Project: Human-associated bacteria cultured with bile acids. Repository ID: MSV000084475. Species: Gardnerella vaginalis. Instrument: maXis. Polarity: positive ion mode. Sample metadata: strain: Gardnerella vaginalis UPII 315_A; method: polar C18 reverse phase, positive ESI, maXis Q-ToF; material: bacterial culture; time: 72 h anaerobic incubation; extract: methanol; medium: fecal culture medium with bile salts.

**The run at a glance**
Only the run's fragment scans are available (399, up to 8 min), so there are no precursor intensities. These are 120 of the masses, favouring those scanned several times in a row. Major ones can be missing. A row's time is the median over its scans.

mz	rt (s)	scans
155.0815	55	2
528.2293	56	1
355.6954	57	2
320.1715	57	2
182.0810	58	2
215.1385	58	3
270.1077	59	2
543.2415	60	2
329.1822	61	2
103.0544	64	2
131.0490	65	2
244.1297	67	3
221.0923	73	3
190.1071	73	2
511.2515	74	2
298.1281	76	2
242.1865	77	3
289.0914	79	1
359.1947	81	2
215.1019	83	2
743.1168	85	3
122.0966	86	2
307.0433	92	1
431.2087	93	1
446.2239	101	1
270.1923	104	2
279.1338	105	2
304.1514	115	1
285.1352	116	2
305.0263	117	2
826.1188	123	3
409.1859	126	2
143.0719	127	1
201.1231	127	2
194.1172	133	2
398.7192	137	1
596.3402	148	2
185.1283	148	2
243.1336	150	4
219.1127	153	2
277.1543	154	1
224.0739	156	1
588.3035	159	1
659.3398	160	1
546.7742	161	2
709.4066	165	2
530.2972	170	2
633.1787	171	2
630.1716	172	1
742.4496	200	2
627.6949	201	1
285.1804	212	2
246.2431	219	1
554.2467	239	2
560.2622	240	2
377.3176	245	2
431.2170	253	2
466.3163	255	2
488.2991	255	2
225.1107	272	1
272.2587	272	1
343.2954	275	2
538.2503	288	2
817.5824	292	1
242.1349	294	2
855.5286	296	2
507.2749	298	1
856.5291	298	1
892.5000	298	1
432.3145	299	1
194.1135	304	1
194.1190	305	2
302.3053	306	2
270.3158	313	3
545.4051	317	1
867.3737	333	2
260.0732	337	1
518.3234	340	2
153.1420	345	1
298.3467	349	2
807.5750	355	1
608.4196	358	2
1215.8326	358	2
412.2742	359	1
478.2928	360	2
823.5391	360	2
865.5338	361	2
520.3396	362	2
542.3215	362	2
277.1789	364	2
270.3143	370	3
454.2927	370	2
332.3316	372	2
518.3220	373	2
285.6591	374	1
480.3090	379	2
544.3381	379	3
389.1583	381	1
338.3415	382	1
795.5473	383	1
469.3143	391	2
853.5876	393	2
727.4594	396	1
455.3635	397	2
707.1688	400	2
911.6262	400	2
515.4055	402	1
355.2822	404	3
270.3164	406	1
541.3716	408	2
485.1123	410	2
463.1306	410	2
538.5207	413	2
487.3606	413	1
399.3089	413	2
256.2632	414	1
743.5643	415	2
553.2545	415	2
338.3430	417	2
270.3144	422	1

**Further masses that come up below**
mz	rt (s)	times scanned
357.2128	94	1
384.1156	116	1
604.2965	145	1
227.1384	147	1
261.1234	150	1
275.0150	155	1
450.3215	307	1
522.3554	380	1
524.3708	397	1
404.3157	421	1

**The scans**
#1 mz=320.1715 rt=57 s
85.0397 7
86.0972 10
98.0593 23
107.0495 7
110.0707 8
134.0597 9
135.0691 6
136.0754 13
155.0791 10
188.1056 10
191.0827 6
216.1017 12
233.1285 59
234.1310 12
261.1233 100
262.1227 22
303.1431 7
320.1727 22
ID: Tentatively N=C(N)NCCCC1NC(=O)C(Cc2ccc(O)cc2)NC1=O or a related isomer (C15H21N5O3, [M+H]+). (p = 0.63).
Peak assignments: 320.1727: C15H22N5O3+ (precursor) | 261.1233: C14H17N2O3+ (loss of CH5N3) | 233.1285: C13H17N2O2+ (loss of C2H5N3O) | 216.1017: C13H14NO2+ (loss of C2H8N4O) | 191.0827: C10H11N2O2+ (loss of C5H11N3O) | 136.0754: C8H10NO+ (loss of C7H12N4O2) | 134.0597: C8H8NO+ (loss of C7H14N4O2) | 110.0707: C5H8N3+ | 107.0495: C7H7O+ | 98.0593: C5H8NO+ | 86.0972: C5H12N+ | 85.0397: C3H5N2O+

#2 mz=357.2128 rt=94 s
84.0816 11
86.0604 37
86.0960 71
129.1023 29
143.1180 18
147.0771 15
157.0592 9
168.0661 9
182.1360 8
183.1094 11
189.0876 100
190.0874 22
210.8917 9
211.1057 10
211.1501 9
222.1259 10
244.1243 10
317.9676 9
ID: Tentatively Ile-Pro-Gln, CCC(C)C(N)C(=O)N1CCCC1C(=O)NC(CCC(N)=O)C(=O)O or a related isomer (C16H28N4O5, [M+H]+). A better scan would help confirm this. (p = 0.51).
Peak assignments: 222.1259: C13H18O3+• | 190.0874: C11H12NO2+ | 189.0876: C7H13N2O4+ (loss of C9H16N2O) | 183.1094: C4H15N4O4+ (loss of C12H14O) | 168.0661: C8H10NO3+ (loss of C8H19N3O2) | 147.0771: C5H11N2O3+ | 143.1180: C7H15N2O+ | 129.1023: C6H13N2O+ | 86.0960: C5H12N+ | 86.0604: C4H8NO+ | 84.0816: C5H10N+
Ranked candidates for C16H28N4O5 [M+H]+: 31% Ile-Pro-Gln, CCC(C)C(N)C(=O)N1CCCC1C(=O)NC(CCC(N)=O)C(=O)O | 16% Leu-Pro-Gln, CC(C)CC(N)C(=O)N1CCCC1C(=O)NC(CCC(N)=O)C(=O)O | 53% none of these

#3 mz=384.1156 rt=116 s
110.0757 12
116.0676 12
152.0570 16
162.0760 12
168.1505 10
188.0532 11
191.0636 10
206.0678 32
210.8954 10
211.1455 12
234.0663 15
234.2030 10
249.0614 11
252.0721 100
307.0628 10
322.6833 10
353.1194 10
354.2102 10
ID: Tentatively S-N6-succinyladenosine, O=C(O)CC(Nc1ncnc2c1ncn2C1OC(CO)C(O)C1O)C(=O)O (C14H17N5O8, [M+H]+). (p = 0.61).
Peak assignments: 206.0678: C8H8N5O2+ (loss of C6H10O6) | 188.0532: C5H8N4O4+• | 162.0760: C6H12NO4+ | 152.0570: C5H6N5O+
Ranked candidates for C14H17N5O8 [M+H]+: 61% S-N6-succinyladenosine, O=C(O)CC(Nc1ncnc2c1ncn2C1OC(CO)C(O)C1O)C(=O)O | 7% Nc1nc2c(c(=O)[nH]1)n(CC=CC(=O)O)c(=O)n2C1OC(CO)C(O)C1O | 32% none of these

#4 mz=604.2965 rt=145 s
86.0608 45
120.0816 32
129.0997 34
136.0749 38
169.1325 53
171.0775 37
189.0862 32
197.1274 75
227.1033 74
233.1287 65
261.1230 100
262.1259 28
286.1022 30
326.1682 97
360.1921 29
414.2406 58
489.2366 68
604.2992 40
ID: Likely beta-casochemotide-1, CC(C)C(NC(=O)C1CCCN1C(=O)C(N)Cc1ccc(O)cc1)C(=O)NC(CCC(=O)O)C(=O)N1CCCC1C(=O)O or a close isomer (C29H41N5O9, [M+H]+). (p = 0.71).
Peak assignments: 604.2992: C29H42N5O9+ (precursor) | 489.2366: C24H33N4O7+ (loss of C5H9NO2) | 360.1921: C19H26N3O4+ | 326.1682: C10H24N5O7+ | 286.1022: C11H16N3O6+ | 261.1230: C14H17N2O3+ | 233.1287: C13H17N2O2+ | 227.1033: C10H15N2O4+ | 189.0862: C7H13N2O4+ | 171.0775: C7H11N2O3+ | 136.0749: C8H10NO+ | 120.0816: C8H10N+ | 86.0608: C4H8NO+

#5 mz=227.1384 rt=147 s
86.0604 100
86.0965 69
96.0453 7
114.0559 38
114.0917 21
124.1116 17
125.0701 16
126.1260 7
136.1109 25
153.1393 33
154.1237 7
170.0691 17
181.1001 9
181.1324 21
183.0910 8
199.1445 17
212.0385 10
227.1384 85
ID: Formula C11H18N2O3, ion [M+H]+. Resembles cyclo(L-Leu-L-4-Hyp) (CC(C)CC1NC(=O)C2CC(O)CN2C1=O) but not peak for peak; possibly an isomer.
Peak assignments: 227.1384: C11H19N2O3+ (precursor) | 199.1445: C10H19N2O2+ (loss of CO) | 170.0691: C7H10N2O3+• | 154.1237: C9H16NO+ (loss of C2H3NO2) | 153.1393: C9H17N2+ (loss of C2H2O3) | 124.1116: C8H14N+ (loss of C3H5NO3) | 114.0917: C6H12NO+ (loss of C5H7NO2) | 114.0559: C5H8NO2+ (loss of C6H11NO) | 86.0965: C5H12N+ (loss of C6H7NO3) | 86.0604: C4H8NO+ (loss of C7H11NO2)

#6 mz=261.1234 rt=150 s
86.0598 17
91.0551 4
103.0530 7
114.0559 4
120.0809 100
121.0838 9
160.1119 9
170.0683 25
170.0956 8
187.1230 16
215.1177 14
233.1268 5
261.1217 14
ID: [M+H]+ of C14H16N2O3. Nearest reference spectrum cyclo(Phe-4-Hyp), O=C1NC(Cc2ccccc2)C(=O)N2CC(O)CC12; the fit is partial, so an isomer is as likely. Ambiguous: cyclo(-L-Phe-D-6-Hyp) (O=C1C(Cc2ccccc2)NC(=O)C2(O)CCCN12) fits too.
Peak assignments: 261.1217: C14H17N2O3+ (precursor) | 215.1177: C13H15N2O+ (loss of CH2O2) | 187.1230: C12H15N2+ (loss of C2H2O3) | 170.0683: C7H10N2O3+• | 120.0809: C8H10N+ (loss of C6H7NO3) | 114.0559: C5H8NO2+ (loss of C9H9NO)

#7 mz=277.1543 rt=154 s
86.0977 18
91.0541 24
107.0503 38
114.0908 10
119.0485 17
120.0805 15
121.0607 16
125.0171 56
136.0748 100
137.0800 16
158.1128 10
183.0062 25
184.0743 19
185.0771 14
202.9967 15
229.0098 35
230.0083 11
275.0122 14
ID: Tentatively Cyclo(Tyr-Leu), CC(C)CC1NC(=O)C(Cc2ccc(O)cc2)NC1=O or a related isomer (C15H20N2O3, [M+H]+).

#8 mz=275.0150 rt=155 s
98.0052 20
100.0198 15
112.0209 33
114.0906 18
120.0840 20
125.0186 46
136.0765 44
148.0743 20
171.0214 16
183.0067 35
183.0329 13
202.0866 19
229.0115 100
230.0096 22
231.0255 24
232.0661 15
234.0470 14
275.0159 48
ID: [M+H]+ of C9H10N2O4S2, probably Cc1cc(SCC(=O)O)nc(SCC(=O)O)n1.

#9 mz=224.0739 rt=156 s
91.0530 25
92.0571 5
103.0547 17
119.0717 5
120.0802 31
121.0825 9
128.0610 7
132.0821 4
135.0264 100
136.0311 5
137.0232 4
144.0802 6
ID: Tentatively 2-benzyl-1,3-thiazolidine-4-carboxylic acid, O=C(O)C1CSC(Cc2ccccc2)N1 (C11H13NO2S, [M+H]+). A better scan would help confirm this. (p = 0.62).
Peak assignments: 144.0802: C10H10N+ (loss of CH4O2S) | 135.0264: C8H7S+ (loss of C3H7NO2) | 120.0802: C8H10N+ (loss of C3H4O2S) | 103.0547: C8H7+ (loss of C3H7NO2S)
Ranked candidates for C11H13NO2S [M+H]+: 62% 2-benzyl-1,3-thiazolidine-4-carboxylic acid, O=C(O)C1CSC(Cc2ccccc2)N1 | 4% 2-(4-methylphenyl)-1,3-thiazolidine-4-carboxylic acid, Cc1ccc(C2NC(C(=O)O)CS2)cc1 | 34% none of these

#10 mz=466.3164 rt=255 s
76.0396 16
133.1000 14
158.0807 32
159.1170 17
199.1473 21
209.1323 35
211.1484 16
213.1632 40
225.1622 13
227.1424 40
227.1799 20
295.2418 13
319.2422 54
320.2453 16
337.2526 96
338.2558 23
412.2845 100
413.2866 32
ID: Level 2: glycocholic acid | C26H43NO6 | [M+H]+ | CC(CCC(O)=NCC(=O)O)C1CCC2C3C(O)CC4CC(O)CCC4(C)C3CC(O)C12C.
Peak assignments: 412.2845: C26H38NO3+ (loss of 3 H2O) | 337.2526: C24H33O+ | 319.2422: C24H31+ | 227.1799: C17H23+ | 227.1424: C16H19O+ | 213.1632: C16H21+ | 211.1484: C16H19+ | 209.1323: C16H17+ | 199.1473: C15H19+ | 159.1170: C12H15+ | 158.0807: C7H12NO3+ from *C(C)CCC(O)=NCC(=O)O | 76.0396: C2H6NO2+

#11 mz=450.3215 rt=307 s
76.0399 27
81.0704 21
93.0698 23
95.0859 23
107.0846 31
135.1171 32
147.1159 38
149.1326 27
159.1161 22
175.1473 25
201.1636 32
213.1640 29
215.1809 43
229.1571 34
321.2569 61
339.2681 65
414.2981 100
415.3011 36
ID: C26H43NO5, [M+H]+: Glycoursodeoxycholic acid or an isomer (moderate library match). CC(CCC(=O)NCC(=O)O)C1CCC2C3C(O)CC4CC(O)CCC4(C)C3CCC12C Alternative with the same formula: glycodeoxycholic acid (CC(CCC(=O)NCC(=O)O)C1CCC2C3CCC4CC(O)CCC4(C)C3CC(O)C12C).
Peak assignments: 414.2981: C26H40NO3+ (loss of 2 H2O) | 339.2681: C24H35O+ | 321.2569: C24H33+ | 215.1809: C16H23+ | 213.1640: C16H21+ | 201.1636: C15H21+ | 175.1473: C13H19+ | 159.1161: C12H15+ | 149.1326: C11H17+ | 147.1159: C11H15+ | 135.1171: C10H15+ | 107.0846: C8H11+ | 95.0859: C7H11+ | 93.0698: C7H9+ | 81.0704: C6H9+ | 76.0399: C2H6NO2+

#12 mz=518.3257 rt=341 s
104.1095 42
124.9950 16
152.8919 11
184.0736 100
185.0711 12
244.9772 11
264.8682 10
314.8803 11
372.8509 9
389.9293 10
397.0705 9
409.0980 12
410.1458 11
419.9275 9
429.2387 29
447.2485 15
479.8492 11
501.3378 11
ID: A weak lead: LPC 18:3, C26H48NO7P, [M+H]+.

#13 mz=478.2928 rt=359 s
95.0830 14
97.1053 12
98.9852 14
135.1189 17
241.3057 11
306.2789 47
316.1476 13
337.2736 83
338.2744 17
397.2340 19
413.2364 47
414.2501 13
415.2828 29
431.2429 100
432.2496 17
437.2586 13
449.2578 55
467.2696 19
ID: [M+H]+ of LPE 18:2, C23H44NO7P (rule-based lipid annotation).
Peak assignments: 432.2496: C21H39NO6P+ (loss of C2H6O) | 431.2429: C21H38NO6P+• | 397.2340: C18H38O7P+ (loss of C5H7N) | 337.2736: C21H37O3+ (loss of C2H8NO4P) | 306.2789: C20H36NO+ (loss of C3H9O6P) | 98.9852: H4O4P+

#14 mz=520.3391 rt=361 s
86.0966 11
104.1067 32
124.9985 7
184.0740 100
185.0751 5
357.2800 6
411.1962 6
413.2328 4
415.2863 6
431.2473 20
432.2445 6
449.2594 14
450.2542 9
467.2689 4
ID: Lipid: LPC 18:2 (C26H50NO7P, [M+H]+).
Peak assignments: 415.2863: C26H39O4+ | 357.2800: C24H37O2+ | 184.0740: C5H15NO4P+ | 104.1067: C5H14NO+ | 86.0966: C5H12N+

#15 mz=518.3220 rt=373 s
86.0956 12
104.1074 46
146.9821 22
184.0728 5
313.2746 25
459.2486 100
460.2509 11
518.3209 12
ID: [M+Na]+ of LPC 16:0, C24H50NO7P; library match, given at the level the spectrum supports.
Peak assignments: 518.3209: C24H50NNaO7P+ (precursor) | 459.2486: C21H41NaO7P+ (loss of C3H9N) | 313.2746: C19H37O3+ | 146.9821: C2H5NaO4P+ | 104.1074: C5H14NO+ | 86.0956: C5H12N+

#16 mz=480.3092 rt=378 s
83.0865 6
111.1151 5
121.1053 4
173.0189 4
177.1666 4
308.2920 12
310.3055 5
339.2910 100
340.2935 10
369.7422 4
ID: [M+H]+ of LPE 18:1, C23H46NO7P (rule-based lipid annotation).
Peak assignments: 339.2910: C21H39O3+ (loss of C2H8NO4P) | 83.0865: C6H11+

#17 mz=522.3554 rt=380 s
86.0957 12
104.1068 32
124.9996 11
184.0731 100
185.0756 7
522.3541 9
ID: Lipid: LPC 18:1 (C26H52NO7P, [M+H]+).
Peak assignments: 522.3541: C26H53NO7P+ (precursor) | 184.0731: C5H15NO4P+ | 124.9996: C2H6O4P+ | 104.1068: C5H14NO+ | 86.0957: C5H12N+

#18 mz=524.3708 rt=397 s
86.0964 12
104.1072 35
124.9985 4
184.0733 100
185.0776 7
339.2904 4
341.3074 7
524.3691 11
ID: LPC 18:0, C26H54NO7P, [M+H]+; lysophosphatidylcholine by its class-specific fragments.
Peak assignments: 524.3691: C26H55NO7P+ (precursor) | 339.2904: C21H39O3+ | 184.0733: C5H15NO4P+ | 104.1072: C5H14NO+ | 86.0964: C5H12N+

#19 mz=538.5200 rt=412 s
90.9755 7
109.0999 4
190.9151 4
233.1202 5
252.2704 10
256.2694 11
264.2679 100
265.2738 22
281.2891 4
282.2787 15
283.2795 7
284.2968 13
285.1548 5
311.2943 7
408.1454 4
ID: Level 3: Cer 18:1;O2/16:0 | C34H67NO3 | [M+H]+.
Peak assignments: 311.2943: C20H39O2+ | 282.2787: C18H36NO+ | 264.2679: C18H34N+

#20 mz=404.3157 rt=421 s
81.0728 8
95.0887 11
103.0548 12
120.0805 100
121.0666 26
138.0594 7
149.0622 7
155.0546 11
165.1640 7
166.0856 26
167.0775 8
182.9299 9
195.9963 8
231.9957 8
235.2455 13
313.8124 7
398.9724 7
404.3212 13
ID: Tentatively Phe-C16:0, CCCCCCCCCCCCCCCC(=O)NC(Cc1ccccc1)C(=O)O or a related isomer (C25H41NO3, [M+H]+). (p = 0.59). Class: Carboxylic acids and derivatives.
Peak assignments: 166.0856: C9H12NO2+ | 165.1640: C12H21+ | 120.0805: C8H10N+ | 103.0548: C8H7+
Ranked candidates for C25H41NO3 [M+H]+: 46% Phe-C16:0, CCCCCCCCCCCCCCCC(=O)NC(Cc1ccccc1)C(=O)O | 5% PABA-C18:0, CCCCCCCCCCCCCCCCCC(=O)Nc1ccc(C(=O)O)cc1 | 49% none of these

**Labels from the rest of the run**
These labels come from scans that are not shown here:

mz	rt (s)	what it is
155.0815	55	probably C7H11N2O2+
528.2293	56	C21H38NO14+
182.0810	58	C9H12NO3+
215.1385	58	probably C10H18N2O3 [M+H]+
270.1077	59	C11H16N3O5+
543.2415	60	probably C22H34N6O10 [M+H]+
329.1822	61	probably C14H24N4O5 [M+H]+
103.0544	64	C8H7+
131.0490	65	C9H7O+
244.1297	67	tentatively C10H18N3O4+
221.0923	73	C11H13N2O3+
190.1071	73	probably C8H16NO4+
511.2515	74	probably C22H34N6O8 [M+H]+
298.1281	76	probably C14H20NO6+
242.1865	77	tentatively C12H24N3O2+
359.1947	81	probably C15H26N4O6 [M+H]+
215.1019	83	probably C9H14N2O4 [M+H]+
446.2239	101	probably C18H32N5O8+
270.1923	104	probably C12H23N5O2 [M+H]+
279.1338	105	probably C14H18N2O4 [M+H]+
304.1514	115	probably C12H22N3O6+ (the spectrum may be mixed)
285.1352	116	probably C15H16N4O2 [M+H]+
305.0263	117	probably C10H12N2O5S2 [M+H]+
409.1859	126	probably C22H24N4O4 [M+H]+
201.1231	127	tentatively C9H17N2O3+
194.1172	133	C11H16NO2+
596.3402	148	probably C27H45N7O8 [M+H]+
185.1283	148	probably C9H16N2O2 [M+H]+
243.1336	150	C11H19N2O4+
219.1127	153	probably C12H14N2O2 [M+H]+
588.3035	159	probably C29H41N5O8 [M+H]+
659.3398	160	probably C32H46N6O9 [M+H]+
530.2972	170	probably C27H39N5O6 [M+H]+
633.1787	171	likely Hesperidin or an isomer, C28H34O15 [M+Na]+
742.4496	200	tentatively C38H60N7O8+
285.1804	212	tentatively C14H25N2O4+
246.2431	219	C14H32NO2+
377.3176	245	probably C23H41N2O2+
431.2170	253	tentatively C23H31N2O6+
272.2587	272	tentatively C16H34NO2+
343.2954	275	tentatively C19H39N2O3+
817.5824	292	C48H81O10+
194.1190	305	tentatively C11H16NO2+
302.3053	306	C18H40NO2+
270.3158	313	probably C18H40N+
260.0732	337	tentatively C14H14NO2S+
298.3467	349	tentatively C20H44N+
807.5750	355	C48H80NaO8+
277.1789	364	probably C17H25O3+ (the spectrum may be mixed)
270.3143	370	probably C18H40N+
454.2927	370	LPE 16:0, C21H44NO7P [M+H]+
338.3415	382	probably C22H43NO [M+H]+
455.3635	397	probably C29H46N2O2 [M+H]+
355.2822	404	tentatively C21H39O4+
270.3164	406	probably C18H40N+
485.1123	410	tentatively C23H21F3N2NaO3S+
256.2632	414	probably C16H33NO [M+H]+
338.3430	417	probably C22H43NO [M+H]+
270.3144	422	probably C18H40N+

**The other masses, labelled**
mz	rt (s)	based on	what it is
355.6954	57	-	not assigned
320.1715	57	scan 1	tentatively N=C(N)NCCCC1NC(=O)C(Cc2ccc(O)cc2)NC1=O or an isomer, C15H21N5O3 [M+H]+
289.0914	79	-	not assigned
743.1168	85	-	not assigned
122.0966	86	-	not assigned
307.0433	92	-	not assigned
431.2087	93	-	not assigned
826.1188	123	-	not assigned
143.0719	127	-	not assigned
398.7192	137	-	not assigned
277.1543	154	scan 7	tentatively Cyclo(Tyr-Leu) or an isomer, C15H20N2O3 [M+H]+
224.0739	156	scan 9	tentatively 2-benzyl-1,3-thiazolidine-4-carboxylic acid, C11H13NO2S [M+H]+
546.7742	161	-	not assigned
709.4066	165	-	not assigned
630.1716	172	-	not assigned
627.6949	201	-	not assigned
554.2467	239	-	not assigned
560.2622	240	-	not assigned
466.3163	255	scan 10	putatively glycocholic acid, C26H43NO6 [M+H]+
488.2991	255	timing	probably [M+Na]+ of the molecule that gives 466.3163 (putatively glycocholic acid)
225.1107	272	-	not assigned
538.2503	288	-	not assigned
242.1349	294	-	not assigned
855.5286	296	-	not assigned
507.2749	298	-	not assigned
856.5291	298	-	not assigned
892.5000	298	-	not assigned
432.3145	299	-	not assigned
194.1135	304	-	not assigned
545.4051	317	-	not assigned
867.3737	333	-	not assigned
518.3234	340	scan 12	tentatively LPC 18:3, C26H48NO7P [M+H]+
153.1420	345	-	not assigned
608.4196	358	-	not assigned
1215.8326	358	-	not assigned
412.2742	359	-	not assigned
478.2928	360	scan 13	LPE 18:2, C23H44NO7P [M+H]+
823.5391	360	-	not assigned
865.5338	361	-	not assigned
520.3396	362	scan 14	LPC 18:2, C26H50NO7P [M+H]+
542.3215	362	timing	probably [M+Na]+ of the molecule that gives 520.3396 (LPC 18:2)
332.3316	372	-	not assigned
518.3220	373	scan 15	putatively LPC 16:0, C24H50NO7P [M+Na]+
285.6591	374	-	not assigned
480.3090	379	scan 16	LPE 18:1, C23H46NO7P [M+H]+
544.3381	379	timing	probably [M+Na]+ of the molecule that gives 522.3554 (LPC 18:1)
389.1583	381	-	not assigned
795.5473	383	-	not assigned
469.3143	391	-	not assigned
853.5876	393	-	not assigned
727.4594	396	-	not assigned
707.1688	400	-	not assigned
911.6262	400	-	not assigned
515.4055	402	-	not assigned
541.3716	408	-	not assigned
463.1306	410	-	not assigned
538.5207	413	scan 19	Cer 18:1;O2/16:0, C34H67NO3 [M+H]+
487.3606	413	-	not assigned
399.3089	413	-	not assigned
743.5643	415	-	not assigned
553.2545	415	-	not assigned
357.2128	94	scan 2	tentatively Ile-Pro-Gln or an isomer, C16H28N4O5 [M+H]+
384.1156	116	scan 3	tentatively S-N6-succinyladenosine, C14H17N5O8 [M+H]+
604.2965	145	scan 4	likely beta-casochemotide-1 or an isomer, C29H41N5O9 [M+H]+
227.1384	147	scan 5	tentatively cyclo(L-Leu-L-4-Hyp) or an isomer, C11H18N2O3 [M+H]+
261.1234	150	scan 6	tentatively cyclo(Phe-4-Hyp) or an isomer, C14H16N2O3 [M+H]+
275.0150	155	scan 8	likely Cc1cc(SCC(=O)O)nc(SCC(=O)O)n1, C9H10N2O4S2 [M+H]+
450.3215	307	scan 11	tentatively Glycoursodeoxycholic acid or an isomer, C26H43NO5 [M+H]+
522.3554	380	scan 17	LPC 18:1, C26H52NO7P [M+H]+
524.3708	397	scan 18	LPC 18:0, C26H54NO7P [M+H]+
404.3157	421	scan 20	tentatively Phe-C16:0 or an isomer, C25H41NO3 [M+H]+

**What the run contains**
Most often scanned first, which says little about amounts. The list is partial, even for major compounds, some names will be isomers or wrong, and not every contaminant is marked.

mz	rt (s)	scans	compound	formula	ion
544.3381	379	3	LPC 18:1	C26H52NO7P	probably [M+Na]+
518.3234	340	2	tentatively LPC 18:3	C26H48NO7P	[M+H]+
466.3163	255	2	putatively glycocholic acid	C26H43NO6	[M+H]+
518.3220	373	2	putatively LPC 16:0	C24H50NO7P	[M+Na]+
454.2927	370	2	LPE 16:0	C21H44NO7P	[M+H]+
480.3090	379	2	LPE 18:1	C23H46NO7P	[M+H]+
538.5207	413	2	Cer 18:1;O2/16:0	C34H67NO3	[M+H]+
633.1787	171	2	likely Hesperidin or an isomer	C28H34O15	[M+Na]+
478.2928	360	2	LPE 18:2	C23H44NO7P	[M+H]+
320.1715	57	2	tentatively N=C(N)NCCCC1NC(=O)C(Cc2ccc(O)cc2)NC1=O or an isomer	C15H21N5O3	[M+H]+
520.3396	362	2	LPC 18:2	C26H50NO7P	[M+H]+
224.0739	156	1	tentatively 2-benzyl-1,3-thiazolidine-4-carboxylic acid	C11H13NO2S	[M+H]+
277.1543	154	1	tentatively Cyclo(Tyr-Leu) or an isomer	C15H20N2O3	[M+H]+
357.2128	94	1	tentatively Ile-Pro-Gln or an isomer	C16H28N4O5	[M+H]+
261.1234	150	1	tentatively cyclo(Phe-4-Hyp) or an isomer	C14H16N2O3	[M+H]+
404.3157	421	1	tentatively Phe-C16:0 or an isomer	C25H41NO3	[M+H]+
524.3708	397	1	LPC 18:0	C26H54NO7P	[M+H]+
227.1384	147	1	tentatively cyclo(L-Leu-L-4-Hyp) or an isomer	C11H18N2O3	[M+H]+
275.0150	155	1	likely Cc1cc(SCC(=O)O)nc(SCC(=O)O)n1	C9H10N2O4S2	[M+H]+
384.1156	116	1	tentatively S-N6-succinyladenosine	C14H17N5O8	[M+H]+
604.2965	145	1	likely beta-casochemotide-1 or an isomer	C29H41N5O9	[M+H]+
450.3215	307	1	tentatively Glycoursodeoxycholic acid or an isomer	C26H43NO5	[M+H]+